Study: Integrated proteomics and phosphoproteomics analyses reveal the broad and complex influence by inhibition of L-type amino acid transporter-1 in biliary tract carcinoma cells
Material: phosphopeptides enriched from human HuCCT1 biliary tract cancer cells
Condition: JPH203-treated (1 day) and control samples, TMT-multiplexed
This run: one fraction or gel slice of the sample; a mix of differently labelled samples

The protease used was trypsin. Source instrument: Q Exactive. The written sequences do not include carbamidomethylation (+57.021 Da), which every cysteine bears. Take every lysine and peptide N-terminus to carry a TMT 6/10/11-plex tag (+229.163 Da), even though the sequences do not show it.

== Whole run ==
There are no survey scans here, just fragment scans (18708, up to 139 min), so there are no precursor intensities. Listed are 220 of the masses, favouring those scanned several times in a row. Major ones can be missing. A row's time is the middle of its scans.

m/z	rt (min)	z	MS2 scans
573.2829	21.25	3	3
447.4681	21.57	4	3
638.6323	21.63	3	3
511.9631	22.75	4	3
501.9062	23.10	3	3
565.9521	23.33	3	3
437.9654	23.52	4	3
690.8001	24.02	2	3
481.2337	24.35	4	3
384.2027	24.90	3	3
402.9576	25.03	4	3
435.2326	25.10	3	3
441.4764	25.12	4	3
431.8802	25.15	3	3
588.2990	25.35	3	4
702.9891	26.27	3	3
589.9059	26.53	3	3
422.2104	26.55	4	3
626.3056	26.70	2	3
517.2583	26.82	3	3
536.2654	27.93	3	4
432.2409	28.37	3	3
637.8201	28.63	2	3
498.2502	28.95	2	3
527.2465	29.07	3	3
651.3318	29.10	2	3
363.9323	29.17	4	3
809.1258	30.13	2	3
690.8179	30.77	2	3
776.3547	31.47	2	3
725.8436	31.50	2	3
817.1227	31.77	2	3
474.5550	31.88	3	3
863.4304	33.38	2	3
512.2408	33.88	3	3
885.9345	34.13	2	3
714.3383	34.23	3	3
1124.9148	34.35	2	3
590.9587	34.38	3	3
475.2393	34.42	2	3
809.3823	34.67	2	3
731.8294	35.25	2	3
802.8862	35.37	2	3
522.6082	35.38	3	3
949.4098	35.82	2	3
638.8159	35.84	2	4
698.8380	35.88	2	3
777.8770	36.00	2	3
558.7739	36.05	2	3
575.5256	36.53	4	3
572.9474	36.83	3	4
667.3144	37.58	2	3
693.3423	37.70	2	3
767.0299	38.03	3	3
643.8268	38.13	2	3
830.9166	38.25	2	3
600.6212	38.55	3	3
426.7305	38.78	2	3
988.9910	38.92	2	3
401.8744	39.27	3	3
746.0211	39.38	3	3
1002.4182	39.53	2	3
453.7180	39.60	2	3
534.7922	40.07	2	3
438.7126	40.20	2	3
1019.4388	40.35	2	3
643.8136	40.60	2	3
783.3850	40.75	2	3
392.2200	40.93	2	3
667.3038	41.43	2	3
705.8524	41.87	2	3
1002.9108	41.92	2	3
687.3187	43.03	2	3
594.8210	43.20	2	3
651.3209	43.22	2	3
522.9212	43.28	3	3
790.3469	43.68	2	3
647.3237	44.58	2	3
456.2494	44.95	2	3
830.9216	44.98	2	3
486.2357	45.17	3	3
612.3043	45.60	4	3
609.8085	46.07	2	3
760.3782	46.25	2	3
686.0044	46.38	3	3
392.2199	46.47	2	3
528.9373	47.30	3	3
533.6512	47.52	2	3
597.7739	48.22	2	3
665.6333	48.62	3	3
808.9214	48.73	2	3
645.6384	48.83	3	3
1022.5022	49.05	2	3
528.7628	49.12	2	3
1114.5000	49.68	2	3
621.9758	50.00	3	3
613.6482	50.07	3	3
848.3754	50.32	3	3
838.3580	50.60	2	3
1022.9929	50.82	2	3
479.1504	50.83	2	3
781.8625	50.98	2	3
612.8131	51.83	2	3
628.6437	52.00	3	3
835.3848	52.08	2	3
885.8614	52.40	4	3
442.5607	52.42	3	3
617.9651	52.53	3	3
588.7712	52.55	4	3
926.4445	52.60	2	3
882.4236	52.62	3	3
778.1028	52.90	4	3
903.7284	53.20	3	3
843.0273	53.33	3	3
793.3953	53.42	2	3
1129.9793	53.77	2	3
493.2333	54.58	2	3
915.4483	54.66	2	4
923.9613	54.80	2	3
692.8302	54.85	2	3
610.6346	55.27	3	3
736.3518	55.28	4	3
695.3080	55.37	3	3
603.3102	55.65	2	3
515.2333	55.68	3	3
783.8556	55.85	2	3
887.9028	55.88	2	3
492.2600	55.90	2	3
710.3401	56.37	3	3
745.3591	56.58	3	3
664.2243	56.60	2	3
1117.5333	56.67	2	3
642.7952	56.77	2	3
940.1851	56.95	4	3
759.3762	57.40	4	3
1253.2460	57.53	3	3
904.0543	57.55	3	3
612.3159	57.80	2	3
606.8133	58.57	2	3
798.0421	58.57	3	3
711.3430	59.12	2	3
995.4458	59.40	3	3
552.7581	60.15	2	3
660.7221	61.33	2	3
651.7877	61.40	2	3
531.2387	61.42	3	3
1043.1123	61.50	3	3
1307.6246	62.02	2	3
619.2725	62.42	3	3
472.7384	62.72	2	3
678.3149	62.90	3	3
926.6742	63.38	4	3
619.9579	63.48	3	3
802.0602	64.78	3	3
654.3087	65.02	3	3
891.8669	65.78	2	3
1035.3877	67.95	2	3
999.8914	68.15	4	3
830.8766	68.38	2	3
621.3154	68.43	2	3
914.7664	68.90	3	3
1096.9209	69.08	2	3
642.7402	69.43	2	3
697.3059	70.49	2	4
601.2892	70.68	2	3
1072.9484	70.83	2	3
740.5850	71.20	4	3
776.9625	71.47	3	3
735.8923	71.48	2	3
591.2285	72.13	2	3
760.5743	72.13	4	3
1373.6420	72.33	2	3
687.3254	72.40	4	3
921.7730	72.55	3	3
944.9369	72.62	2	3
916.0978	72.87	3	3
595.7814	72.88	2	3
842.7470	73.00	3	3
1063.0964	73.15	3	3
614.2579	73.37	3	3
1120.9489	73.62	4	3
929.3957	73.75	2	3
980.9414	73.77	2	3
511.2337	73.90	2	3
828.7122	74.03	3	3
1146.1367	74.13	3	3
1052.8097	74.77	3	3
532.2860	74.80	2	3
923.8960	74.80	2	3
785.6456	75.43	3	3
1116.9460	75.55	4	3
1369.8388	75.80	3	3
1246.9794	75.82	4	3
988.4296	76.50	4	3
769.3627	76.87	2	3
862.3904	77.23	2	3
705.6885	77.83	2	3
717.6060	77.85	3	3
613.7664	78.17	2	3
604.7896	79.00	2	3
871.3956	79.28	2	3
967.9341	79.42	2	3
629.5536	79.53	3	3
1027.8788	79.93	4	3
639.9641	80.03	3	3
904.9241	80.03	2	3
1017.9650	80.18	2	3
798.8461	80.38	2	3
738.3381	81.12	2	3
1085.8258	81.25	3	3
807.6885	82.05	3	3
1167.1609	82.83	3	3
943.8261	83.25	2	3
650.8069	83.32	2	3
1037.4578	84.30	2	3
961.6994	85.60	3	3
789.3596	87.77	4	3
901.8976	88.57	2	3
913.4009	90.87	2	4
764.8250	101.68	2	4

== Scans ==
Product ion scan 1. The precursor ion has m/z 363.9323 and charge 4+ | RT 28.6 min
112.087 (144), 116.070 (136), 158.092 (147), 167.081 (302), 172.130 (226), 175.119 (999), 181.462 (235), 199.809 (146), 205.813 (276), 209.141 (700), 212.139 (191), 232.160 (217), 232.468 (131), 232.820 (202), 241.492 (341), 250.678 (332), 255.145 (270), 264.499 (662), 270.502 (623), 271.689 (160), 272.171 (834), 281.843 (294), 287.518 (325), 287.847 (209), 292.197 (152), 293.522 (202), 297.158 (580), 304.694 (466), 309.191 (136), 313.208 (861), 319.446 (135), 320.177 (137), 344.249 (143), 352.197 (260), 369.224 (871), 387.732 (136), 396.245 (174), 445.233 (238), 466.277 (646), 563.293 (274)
Suggested sequence: RRT(ph)PS(ph)PPPR [99%]
Source protein: Serine/arginine repetitive matrix protein 1 (SRRM1, Q8IYB3)
Ion assignments: 175.119 y1, 272.171 y2, 369.224 y3, 466.277 y4, 271.689 b2++, 181.462 b2+++, 158.092 y1-NH3, 255.145 y2-NH3, 352.197 y3-NH3, 313.208 b3-H3PO4++, 445.233 b5-H3PO4++, 112.087 R-NH3 immonium

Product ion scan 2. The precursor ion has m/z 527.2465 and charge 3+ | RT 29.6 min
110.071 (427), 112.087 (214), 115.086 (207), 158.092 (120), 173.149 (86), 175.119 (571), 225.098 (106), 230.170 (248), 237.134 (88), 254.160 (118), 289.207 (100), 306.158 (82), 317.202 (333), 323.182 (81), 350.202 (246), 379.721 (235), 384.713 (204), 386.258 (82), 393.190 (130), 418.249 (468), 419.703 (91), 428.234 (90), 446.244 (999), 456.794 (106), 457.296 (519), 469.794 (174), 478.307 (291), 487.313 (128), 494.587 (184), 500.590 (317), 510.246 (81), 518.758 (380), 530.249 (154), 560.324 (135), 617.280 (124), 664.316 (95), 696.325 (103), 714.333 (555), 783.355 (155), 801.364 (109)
Suggested sequence: SEPRS(ph)PSHSMR [99%]
Source protein: Histone-lysine N-methyltransferase 2A (KMT2A, Q03164)
Ion assignments: 175.119 y1, 306.158 y2, 393.190 y3, 530.249 y4, 617.280 y5, 714.333 y6, 317.202 b1, 446.244 b2, 350.202 b4++, 158.092 y1-NH3, 696.325 y6-H2O, 783.355 y7-H3PO4, 518.758 y9-H3PO4++, 428.234 b2-H2O, 384.713 b5-H3PO4++, 289.207 a1, 418.249 a2, 494.587 parent-H3PO4+++, 225.098 internal SH, 254.160 internal PR, 110.071 H immonium, 112.087 R-NH3 immonium, 230.170 cleaved tag

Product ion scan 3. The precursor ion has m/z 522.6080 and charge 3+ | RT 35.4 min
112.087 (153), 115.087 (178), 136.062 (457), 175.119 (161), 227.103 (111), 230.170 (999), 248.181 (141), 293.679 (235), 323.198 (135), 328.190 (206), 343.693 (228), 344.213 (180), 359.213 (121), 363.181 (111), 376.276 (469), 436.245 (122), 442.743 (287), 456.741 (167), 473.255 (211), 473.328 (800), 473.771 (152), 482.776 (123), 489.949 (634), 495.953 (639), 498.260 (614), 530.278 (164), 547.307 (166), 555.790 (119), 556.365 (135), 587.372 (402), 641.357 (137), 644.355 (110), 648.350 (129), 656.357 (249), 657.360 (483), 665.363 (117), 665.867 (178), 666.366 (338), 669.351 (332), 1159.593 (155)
Suggested sequence: NEGRPET(ph)PK [99%]
Source protein: Nipped-B-like protein (NIPBL, Q6KC79)
Ion assignments: 376.276 y1, 473.328 y2, 344.213 b1, 473.255 b2, 530.278 b3, 343.693 b4++, 456.741 b6++, 556.365 y3-H3PO4, 669.351 b4-NH3, 498.260 b7-H3PO4++, 489.949 parent-H3PO4+++, 112.087 R-NH3 immonium, 230.170 cleaved tag

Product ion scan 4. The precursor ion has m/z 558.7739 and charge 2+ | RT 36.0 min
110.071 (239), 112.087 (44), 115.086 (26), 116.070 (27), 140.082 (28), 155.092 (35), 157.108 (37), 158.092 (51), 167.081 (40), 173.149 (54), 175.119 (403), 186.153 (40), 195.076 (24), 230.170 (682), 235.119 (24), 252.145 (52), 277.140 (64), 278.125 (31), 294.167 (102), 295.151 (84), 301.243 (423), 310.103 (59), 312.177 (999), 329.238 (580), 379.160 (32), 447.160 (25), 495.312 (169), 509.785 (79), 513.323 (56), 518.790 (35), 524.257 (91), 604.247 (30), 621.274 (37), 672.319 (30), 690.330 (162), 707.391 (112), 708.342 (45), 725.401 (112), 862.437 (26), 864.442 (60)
Suggested sequence: VPS(ph)PDHR [99%]
Source protein: Pre-mRNA-splicing factor 38A (PRPF38A, Q8NAV1)
Ion assignments: 175.119 y1, 312.177 y2, 524.257 y4, 329.238 b1, 157.108 y1-H2O, 158.092 y1-NH3, 294.167 y2-H2O, 295.151 y2-NH3, 495.312 b3-H3PO4, 707.391 b5-H3PO4, 301.243 a1, 509.785 parent-H3PO4++, 110.071 H immonium, 112.087 R-NH3 immonium, 230.170 cleaved tag

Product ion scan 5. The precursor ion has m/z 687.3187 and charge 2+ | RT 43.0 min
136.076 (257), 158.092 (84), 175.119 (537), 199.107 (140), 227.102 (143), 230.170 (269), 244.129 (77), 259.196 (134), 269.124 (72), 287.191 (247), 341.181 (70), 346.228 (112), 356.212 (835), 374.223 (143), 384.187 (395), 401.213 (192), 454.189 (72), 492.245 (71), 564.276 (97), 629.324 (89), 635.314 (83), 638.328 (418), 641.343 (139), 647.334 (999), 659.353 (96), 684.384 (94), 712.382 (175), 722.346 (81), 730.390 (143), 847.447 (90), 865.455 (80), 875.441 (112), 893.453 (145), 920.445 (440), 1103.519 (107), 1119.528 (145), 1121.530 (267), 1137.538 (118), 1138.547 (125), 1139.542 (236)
Suggested sequence: GS(ph)PTSAYPER [99%]
Source protein: Protein FAM83H (FAM83H, Q6ZRV2)
Ion assignments: 175.119 y1, 401.213 y3, 564.276 y4, 635.314 y5, 722.346 y6, 920.445 y8, 287.191 b1, 454.189 b2, 158.092 y1-NH3, 384.187 y3-NH3, 356.212 b2-H3PO4, 641.343 b5-H3PO4, 712.382 b6-H3PO4, 875.441 b7-H3PO4, 259.196 a1, 638.328 parent-H3PO4++, 199.107 internal PT, 227.102 internal PE, 136.076 Y immonium, 230.170 cleaved tag

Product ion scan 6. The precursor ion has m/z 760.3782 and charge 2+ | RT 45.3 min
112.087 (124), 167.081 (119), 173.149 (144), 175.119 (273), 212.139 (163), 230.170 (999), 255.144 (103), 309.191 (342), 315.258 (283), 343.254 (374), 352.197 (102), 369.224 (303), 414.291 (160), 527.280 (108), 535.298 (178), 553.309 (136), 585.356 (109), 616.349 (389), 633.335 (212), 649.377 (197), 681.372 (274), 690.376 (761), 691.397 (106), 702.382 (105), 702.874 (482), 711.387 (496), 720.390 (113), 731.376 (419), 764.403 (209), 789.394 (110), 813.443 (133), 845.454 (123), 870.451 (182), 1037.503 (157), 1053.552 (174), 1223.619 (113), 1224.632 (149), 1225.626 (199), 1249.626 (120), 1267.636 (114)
Suggested sequence: LASDDRPS(ph)PPR [99%]
Source protein: RNA-binding protein 10 (RBM10, P98175)
Ion assignments: 175.119 y1, 369.224 y3, 343.254 b1, 414.291 b2, 616.349 b4, 731.376 b5, 255.144 y2-NH3, 352.197 y3-NH3, 535.298 y5-H3PO4, 691.397 y6-H3PO4, 870.451 b6-NH3, 1053.552 b8-H3PO4, 527.280 b8-H3PO4++, 315.258 a1, 711.387 parent-H3PO4++, 112.087 R-NH3 immonium, 230.170 cleaved tag

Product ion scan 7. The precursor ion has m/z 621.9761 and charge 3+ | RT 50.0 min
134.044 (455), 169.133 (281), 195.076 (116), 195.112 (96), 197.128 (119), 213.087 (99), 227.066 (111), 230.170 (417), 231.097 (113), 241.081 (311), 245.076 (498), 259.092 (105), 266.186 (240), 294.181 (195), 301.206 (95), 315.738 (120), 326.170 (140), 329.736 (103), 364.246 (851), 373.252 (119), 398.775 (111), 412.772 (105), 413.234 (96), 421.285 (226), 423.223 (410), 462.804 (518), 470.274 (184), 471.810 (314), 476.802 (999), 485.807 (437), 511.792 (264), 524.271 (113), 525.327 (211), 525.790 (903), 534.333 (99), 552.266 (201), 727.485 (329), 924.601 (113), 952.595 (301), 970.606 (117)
Suggested sequence: AKS(ph)PQPPVEEED [99%]
Source protein: Heterogeneous nuclear ribonucleoprotein U (HNRNPU, Q00839)
Ion assignments: 134.044 y1, 301.206 b1, 329.736 b2++, 413.234 b3++, 525.790 b5++, 245.076 y2-H2O, 727.485 b3-H3PO4, 364.246 b3-H3PO4++, 412.772 b4-H3PO4++, 952.595 b5-H3PO4, 476.802 b5-H3PO4++, 525.327 b6-H3PO4++, 169.133 internal PV-CO, 195.112 internal PP, 197.128 internal PV, 231.097 internal EE-CO, 241.081 internal EE-H2O, 259.092 internal EE, 294.181 internal PPV, 326.170 internal PVE, 423.223 internal PPVE, 552.266 internal PPVEE, 230.170 cleaved tag

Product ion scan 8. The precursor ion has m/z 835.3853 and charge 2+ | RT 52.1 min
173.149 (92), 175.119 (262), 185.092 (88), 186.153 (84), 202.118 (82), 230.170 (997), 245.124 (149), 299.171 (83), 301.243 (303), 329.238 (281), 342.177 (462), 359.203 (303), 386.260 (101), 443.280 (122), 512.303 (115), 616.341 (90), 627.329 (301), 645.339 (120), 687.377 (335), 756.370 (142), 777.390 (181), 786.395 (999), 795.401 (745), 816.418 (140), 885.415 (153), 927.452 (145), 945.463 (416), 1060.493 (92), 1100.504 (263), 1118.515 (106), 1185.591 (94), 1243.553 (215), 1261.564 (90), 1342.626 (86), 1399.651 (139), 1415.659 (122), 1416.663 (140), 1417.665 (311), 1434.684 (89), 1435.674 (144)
Suggested sequence: VGGS(ph)DEEASGIPSR [99%]
Source protein: Suppressor of SWI4 1 homolog (PPAN, Q9NQ55)
Ion assignments: 175.119 y1, 359.203 y3, 616.341 y6, 687.377 y7, 816.418 y8, 945.463 y9, 1060.493 y10, 329.238 b1, 386.260 b2, 443.280 b3, 245.124 y2-NH3, 342.177 y3-NH3, 927.452 y9-H2O, 1243.553 y13-H3PO4, 512.303 b4-H3PO4, 627.329 b5-H3PO4, 756.370 b6-H3PO4, 885.415 b7-H3PO4, 1100.504 b10-H3PO4, 301.243 a1, 786.395 parent-H3PO4++, 185.092 internal PS, 230.170 cleaved tag

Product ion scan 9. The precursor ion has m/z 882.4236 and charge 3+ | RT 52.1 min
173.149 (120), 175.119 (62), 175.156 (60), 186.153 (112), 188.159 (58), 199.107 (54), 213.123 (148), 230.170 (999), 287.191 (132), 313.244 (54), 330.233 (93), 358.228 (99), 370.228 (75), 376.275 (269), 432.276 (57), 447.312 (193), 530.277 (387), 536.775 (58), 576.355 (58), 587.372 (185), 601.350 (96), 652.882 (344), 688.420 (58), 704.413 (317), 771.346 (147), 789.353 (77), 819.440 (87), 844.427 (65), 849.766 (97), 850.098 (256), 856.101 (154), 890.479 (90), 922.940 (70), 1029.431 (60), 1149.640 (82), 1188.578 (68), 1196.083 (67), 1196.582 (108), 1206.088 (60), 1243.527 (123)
Suggested sequence: GAGDGS(ph)DEEVDGKADGAEAK [99%]
Source protein: Myosin-9 (MYH9, P35579)
Ion assignments: 376.275 y1, 447.312 y2, 576.355 y3, 704.413 y5, 819.440 y6, 890.479 y7, 652.882 y9++, 287.191 b1, 358.228 b2, 530.277 b4, 771.346 b7-H3PO4, 1029.431 b9-H3PO4, 1243.527 b11-H3PO4, 330.233 a2, 849.766 parent-H3PO4+++, 601.350 internal DGKA, 230.170 cleaved tag, 850.098 parent-H3PO4+++ iso1

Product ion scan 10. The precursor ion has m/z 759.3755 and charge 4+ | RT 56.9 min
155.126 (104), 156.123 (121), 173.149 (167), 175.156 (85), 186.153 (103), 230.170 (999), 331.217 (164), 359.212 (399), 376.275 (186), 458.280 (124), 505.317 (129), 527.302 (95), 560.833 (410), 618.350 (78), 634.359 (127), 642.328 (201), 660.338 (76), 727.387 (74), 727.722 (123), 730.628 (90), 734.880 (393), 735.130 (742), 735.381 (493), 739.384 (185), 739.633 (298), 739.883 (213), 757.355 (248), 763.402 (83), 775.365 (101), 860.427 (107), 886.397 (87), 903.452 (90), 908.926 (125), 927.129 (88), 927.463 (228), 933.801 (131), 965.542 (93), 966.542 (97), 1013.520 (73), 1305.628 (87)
Suggested sequence: EVS(ph)DDEAEEKEDKEEEK [99%]
Source protein: Heat shock protein HSP 90-alpha (HSP90AA1, P07900)
Ion assignments: 376.275 y1, 505.317 y2, 634.359 y3, 763.402 y4, 560.833 y5++, 618.350 y6++, 727.387 y12+++, 359.212 b1, 458.280 b2, 527.302 b3-H3PO4, 642.328 b4-H3PO4, 757.355 b5-H3PO4, 886.397 b6-H3PO4, 908.926 b12-H3PO4++, 331.217 a1, 734.880 parent-H3PO4++++, 230.170 cleaved tag, 727.722 y12+++ iso1, 735.130 parent-H3PO4++++ iso1, 735.381 parent-H3PO4++++ iso2

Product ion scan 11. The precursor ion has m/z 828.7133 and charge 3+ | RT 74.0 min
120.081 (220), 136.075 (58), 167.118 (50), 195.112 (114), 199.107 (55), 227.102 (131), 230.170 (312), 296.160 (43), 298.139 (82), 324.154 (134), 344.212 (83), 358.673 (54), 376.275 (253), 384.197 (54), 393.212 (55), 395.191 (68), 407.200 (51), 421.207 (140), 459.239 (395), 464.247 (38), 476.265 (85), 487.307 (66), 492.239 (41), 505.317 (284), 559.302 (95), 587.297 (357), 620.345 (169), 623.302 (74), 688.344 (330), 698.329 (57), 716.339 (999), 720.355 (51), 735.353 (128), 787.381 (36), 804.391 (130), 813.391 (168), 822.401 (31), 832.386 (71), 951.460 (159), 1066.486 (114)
Suggested sequence: NDQEPPPEALDFS(ph)DDEK [99%]
Source protein: H/ACA ribonucleoprotein complex non-core subunit NAF1 (NAF1, Q96HR8)
Ion assignments: 376.275 y1, 505.317 y2, 620.345 y3, 344.212 b1, 459.239 b2, 587.297 b3, 716.339 b4, 813.391 b5, 487.307 y2-H2O, 804.391 y5-H3PO4, 951.460 y6-H3PO4, 1066.486 y7-H3PO4, 787.381 y12-H3PO4++, 698.329 b4-H2O, 559.302 a3, 688.344 a4, 167.118 internal PP-CO, 195.112 internal PP, 199.107 internal EP-CO, 227.102 internal EP, 298.139 internal PEA, 324.154 internal EPP, 395.191 internal PPEA, 421.207 internal EPPP, 623.302 internal PPEALD, 120.081 F immonium, 230.170 cleaved tag

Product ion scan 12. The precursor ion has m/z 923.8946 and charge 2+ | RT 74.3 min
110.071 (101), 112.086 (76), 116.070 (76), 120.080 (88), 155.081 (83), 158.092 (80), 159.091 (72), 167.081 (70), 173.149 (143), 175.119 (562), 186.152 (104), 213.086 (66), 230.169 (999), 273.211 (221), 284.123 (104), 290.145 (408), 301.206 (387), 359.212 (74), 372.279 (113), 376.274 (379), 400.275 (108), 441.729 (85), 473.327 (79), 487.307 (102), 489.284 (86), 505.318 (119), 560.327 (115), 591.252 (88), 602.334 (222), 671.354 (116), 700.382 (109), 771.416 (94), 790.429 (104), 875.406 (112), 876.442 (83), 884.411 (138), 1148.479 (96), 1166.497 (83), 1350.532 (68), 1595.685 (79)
Suggested sequence: AVSDS(ph)FGPGEWDDR [99%]
Source protein: Protein lifeguard 3 (TMBIM1, Q969X1)
Ion assignments: 175.119 y1, 290.145 y2, 591.252 y4, 301.206 b1, 400.275 b2, 487.307 b3, 602.334 b4, 158.092 y1-NH3, 671.354 b5-H3PO4, 273.211 a1, 372.279 a2, 155.081 internal GP, 284.123 internal PGE, 112.086 R-NH3 immonium, 120.080 F immonium, 159.091 W immonium, 230.169 cleaved tag

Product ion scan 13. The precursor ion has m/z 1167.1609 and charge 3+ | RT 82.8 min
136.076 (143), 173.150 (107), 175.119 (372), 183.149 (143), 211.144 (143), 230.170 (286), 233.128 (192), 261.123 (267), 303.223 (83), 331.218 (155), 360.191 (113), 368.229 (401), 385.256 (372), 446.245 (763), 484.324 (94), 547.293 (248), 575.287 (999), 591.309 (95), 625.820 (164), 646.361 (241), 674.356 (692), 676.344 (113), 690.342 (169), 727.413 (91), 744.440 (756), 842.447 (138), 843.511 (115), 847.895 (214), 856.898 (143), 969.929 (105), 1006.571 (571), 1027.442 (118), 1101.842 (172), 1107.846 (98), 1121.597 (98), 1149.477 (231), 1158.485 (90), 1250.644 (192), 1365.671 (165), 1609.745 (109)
Suggested sequence: TDEVPAGGS(ph)RS(ph)EAEDEDDEDYVPYVPLR [99%]
Source protein: Probable ATP-dependent RNA helicase DDX41 (DDX41, Q9UJV9)
Ion assignments: 175.119 y1, 385.256 y3, 484.324 y4, 744.440 y6, 843.511 y7, 1006.571 y8, 1121.597 y9, 1250.644 y10, 625.820 y10++, 1365.671 y11, 1609.745 y13, 1027.442 y17++, 331.218 b1, 446.245 b2, 575.287 b3, 674.356 b4, 842.447 b6, 368.229 y3-NH3, 727.413 y6-NH3, 591.309 b10-H3PO4++, 303.223 a1, 547.293 a3, 646.361 a4, 183.149 internal PL-CO, 211.144 internal PL, 233.128 internal PY-CO, 261.123 internal PY, 360.191 internal YVP, 136.076 Y immonium, 230.170 cleaved tag

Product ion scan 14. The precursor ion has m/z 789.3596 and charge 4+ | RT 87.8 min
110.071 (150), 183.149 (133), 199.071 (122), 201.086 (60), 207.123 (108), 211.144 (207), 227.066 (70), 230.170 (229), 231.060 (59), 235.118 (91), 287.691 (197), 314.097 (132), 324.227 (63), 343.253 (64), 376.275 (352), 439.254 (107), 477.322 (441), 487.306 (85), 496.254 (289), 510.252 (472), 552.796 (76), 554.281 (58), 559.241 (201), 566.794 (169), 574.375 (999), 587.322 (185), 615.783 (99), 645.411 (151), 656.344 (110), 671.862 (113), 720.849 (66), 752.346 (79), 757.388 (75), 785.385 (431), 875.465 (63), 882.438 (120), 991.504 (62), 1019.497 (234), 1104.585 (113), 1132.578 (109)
Suggested sequence: IEDS(ph)EPHIPLIDDT(ph)DAEDDAPTK [99%]
Source protein: Plasma membrane calcium-transporting ATPase 1 (ATP2B1, P20020)
Ion assignments: 376.275 y1, 477.322 y2, 574.375 y3, 287.691 y3++, 645.411 y4, 875.465 y6, 343.253 b1, 587.322 b3, 559.241 b7++, 615.783 b8++, 720.849 b10++, 656.344 b4-H3PO4, 785.385 b5-H3PO4, 882.438 b6-H3PO4, 510.252 b7-H3PO4++, 1132.578 b8-H3PO4, 566.794 b8-H3PO4++, 671.862 b10-H3PO4++, 183.149 internal IP-CO, 201.086 internal AE, 207.123 internal PH-CO, 211.144 internal IP, 231.060 internal DD, 235.118 internal PH, 324.227 internal IPL, 439.254 internal PLID, 554.281 internal PLIDD, 110.071 H immonium, 230.170 cleaved tag

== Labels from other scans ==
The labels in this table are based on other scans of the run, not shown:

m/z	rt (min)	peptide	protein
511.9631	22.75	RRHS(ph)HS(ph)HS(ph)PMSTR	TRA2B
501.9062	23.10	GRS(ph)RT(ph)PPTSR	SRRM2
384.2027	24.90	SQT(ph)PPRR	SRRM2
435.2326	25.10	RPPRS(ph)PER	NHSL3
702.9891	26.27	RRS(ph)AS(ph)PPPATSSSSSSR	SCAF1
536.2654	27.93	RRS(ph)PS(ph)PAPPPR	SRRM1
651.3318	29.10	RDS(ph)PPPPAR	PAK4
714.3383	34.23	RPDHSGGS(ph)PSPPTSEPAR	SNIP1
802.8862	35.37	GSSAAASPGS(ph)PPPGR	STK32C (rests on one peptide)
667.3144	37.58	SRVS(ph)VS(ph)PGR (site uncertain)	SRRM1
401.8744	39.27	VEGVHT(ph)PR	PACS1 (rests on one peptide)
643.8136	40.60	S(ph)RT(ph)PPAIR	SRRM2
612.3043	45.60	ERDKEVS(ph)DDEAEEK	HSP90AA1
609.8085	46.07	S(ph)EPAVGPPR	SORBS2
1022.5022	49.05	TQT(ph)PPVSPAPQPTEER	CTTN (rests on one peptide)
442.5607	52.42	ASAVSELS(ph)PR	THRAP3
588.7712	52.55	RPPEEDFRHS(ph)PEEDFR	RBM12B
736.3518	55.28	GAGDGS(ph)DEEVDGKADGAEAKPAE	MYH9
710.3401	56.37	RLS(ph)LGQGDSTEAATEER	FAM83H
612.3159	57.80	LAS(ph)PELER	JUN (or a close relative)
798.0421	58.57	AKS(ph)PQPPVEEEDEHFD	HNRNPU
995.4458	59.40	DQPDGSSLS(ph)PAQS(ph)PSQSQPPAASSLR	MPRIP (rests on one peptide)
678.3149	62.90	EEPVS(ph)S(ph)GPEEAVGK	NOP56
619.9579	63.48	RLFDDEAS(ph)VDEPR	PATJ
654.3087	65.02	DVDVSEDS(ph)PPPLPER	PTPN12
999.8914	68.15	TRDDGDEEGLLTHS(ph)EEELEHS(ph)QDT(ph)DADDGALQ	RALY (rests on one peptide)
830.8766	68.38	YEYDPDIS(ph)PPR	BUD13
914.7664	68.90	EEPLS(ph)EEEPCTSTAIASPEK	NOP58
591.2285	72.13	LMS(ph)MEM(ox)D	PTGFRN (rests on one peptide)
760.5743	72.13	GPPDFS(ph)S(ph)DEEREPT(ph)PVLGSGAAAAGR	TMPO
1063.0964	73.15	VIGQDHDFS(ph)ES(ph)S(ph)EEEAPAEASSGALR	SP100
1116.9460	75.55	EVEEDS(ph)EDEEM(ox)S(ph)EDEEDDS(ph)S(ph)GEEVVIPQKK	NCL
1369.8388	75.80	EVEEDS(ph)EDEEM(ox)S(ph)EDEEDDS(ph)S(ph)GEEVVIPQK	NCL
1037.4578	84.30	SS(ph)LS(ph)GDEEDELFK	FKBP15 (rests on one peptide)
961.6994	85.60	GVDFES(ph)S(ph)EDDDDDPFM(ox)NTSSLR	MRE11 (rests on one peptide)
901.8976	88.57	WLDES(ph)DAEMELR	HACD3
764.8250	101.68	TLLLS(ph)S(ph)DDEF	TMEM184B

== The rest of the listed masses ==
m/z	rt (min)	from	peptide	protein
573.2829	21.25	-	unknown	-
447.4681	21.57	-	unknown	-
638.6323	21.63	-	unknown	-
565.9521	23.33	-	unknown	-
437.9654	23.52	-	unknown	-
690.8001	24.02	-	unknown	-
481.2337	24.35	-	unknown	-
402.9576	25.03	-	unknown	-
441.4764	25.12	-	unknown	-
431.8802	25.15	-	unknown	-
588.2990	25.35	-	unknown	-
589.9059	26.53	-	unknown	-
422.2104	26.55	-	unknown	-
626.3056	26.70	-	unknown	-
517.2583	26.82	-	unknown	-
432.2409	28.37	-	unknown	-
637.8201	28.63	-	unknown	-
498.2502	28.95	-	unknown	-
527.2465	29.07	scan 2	SEPRS(ph)PSHSMR	KMT2A
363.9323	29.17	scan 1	RRT(ph)PS(ph)PPPR	SRRM1
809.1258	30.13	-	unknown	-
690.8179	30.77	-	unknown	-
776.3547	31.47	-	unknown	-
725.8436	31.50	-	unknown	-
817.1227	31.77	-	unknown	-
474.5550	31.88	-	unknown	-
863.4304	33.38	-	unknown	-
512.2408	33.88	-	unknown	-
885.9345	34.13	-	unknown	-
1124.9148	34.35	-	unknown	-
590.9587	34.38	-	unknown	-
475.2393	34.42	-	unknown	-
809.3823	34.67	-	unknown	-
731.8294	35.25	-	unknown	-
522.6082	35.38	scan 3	NEGRPET(ph)PK	NIPBL
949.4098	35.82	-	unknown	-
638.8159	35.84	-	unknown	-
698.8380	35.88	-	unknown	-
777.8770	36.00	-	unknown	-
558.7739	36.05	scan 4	VPS(ph)PDHR	PRPF38A
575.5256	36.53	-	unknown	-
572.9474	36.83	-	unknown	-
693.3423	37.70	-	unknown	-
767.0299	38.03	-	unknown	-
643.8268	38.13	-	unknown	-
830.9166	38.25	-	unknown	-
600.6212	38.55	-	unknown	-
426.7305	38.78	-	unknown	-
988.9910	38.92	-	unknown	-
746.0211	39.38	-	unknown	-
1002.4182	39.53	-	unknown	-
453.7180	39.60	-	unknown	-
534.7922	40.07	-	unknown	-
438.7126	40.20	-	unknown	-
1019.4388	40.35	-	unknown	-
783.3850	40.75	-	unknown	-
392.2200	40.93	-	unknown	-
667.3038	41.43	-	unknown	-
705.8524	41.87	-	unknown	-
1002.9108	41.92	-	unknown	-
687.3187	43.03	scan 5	GS(ph)PTSAYPER	FAM83H
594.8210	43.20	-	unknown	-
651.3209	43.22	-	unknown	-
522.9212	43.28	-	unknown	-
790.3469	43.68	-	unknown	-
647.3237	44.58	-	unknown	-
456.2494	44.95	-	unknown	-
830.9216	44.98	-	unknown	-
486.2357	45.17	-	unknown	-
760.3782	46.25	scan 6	LASDDRPS(ph)PPR	RBM10
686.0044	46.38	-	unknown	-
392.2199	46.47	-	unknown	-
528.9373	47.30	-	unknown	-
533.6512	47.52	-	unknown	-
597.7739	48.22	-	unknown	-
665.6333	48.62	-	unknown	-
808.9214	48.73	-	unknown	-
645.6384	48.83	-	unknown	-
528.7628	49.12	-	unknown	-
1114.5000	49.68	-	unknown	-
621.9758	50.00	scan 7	AKS(ph)PQPPVEEED	HNRNPU
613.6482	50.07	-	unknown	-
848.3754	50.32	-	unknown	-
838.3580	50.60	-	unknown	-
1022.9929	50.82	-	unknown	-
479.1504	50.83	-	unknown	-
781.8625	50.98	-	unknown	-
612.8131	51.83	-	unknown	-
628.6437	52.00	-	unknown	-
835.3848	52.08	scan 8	VGGS(ph)DEEASGIPSR	PPAN
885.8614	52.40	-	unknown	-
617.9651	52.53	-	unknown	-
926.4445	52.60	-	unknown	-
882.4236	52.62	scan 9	GAGDGS(ph)DEEVDGKADGAEAK	MYH9
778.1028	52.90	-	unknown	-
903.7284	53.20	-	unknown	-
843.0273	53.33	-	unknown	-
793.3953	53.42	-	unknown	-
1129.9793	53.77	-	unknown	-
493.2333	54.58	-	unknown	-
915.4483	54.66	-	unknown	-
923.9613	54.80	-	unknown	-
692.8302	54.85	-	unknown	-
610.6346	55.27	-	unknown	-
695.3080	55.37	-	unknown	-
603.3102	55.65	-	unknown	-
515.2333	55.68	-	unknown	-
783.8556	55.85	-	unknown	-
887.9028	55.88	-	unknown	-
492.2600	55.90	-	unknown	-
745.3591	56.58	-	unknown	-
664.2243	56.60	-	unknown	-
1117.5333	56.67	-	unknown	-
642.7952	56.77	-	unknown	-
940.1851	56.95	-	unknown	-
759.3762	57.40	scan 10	EVS(ph)DDEAEEKEDKEEEK	HSP90AA1
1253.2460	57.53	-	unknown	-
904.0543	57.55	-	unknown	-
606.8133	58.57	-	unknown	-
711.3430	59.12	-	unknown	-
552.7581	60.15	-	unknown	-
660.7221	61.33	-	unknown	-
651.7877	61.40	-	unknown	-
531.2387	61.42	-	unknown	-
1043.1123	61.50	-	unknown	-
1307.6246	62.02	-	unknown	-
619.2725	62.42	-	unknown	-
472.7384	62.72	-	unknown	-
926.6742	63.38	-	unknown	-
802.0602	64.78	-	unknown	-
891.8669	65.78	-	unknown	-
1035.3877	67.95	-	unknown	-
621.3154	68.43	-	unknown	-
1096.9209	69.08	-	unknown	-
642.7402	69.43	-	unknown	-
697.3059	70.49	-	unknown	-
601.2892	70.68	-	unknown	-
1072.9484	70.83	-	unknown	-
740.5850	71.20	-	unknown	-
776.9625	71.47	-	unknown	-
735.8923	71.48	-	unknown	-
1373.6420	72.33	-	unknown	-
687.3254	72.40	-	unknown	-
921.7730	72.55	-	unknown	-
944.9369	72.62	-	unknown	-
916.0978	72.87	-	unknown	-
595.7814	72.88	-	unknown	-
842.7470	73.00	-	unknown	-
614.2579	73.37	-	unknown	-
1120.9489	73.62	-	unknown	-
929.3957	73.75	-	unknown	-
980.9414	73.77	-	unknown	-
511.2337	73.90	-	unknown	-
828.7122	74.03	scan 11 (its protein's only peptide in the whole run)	NDQEPPPEALDFS(ph)DDEK	NAF1 (rests on one peptide)
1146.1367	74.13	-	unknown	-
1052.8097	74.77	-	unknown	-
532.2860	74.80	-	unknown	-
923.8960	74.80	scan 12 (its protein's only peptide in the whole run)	AVSDS(ph)FGPGEWDDR	TMBIM1 (rests on one peptide)
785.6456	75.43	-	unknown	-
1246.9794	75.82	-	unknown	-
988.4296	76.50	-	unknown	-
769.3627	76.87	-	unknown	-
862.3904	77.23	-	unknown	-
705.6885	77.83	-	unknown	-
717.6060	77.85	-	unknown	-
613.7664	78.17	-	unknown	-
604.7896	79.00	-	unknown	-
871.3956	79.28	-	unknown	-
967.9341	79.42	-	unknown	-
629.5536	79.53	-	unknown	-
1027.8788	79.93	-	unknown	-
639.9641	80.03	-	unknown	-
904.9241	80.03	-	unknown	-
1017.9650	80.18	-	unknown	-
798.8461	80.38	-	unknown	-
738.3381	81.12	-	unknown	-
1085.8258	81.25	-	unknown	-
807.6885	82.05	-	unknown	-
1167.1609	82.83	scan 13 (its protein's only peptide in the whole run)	TDEVPAGGS(ph)RS(ph)EAEDEDDEDYVPYVPLR	DDX41 (rests on one peptide)
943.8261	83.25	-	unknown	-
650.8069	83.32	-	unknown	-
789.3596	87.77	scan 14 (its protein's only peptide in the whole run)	IEDS(ph)EPHIPLIDDT(ph)DAEDDAPTK	ATP2B1 (rests on one peptide)
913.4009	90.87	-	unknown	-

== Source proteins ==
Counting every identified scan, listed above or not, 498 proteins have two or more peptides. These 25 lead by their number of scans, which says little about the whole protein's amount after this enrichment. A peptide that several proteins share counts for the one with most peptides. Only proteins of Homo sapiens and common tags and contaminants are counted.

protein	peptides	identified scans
Serine/arginine repetitive matrix protein 2 (SRRM2, Q9UQ35)	69	232
Serine/arginine repetitive matrix protein 1 (SRRM1, Q8IYB3)	26	131
Heterogeneous nuclear ribonucleoprotein U (HNRNPU, Q00839)	7	128
RNA-binding motif protein, X chromosome (RBMX, P38159)	14	87
Bcl-2-associated transcription factor 1 (BCLAF1, Q9NYF8)	15	73
Nucleolin (NCL, P19338)	9	67
17S U2 SnRNP complex component HTATSF1 (HTATSF1, O43719)	14	44
Heat shock protein HSP 90-alpha (HSP90AA1, P07900)	10	41
Calnexin (CANX, P27824)	6	36
BUD13 homolog (BUD13, Q9BRD0)	13	35
Thyroid hormone receptor-associated protein 3 (THRAP3, Q9Y2W1)	4	35
Splicing factor U2AF 65 kDa subunit (U2AF2, P26368)	2	35
Proliferation marker protein Ki-67 (MKI67, P46013)	11	34
Cofilin-1 (CFL1, P23528)	2	34
Neuroblast differentiation-associated protein AHNAK (AHNAK, Q09666)	13	33
Myosin-9 (MYH9, P35579)	8	31
Nucleophosmin (NPM1, P06748)	16	30
Zinc finger CCCH domain-containing protein 13 (ZC3H13, Q5T200)	15	30
Nuclear ubiquitous casein and cyclin-dependent kinase substrate 1 (NUCKS1, Q9H1E3)	9	29
Plakophilin-2 (PKP2, Q99959)	7	28
182 kDa tankyrase-1-binding protein (TNKS1BP1, Q9C0C2)	14	26
Catenin delta-1 (CTNND1, O60716)	10	26
Transformer-2 protein homolog beta (TRA2B, P62995)	6	26
Zinc finger protein 185 (ZNF185, O15231)	10	25
Lamina-associated polypeptide 2, isoforms beta/gamma (TMPO, P42167)	7	24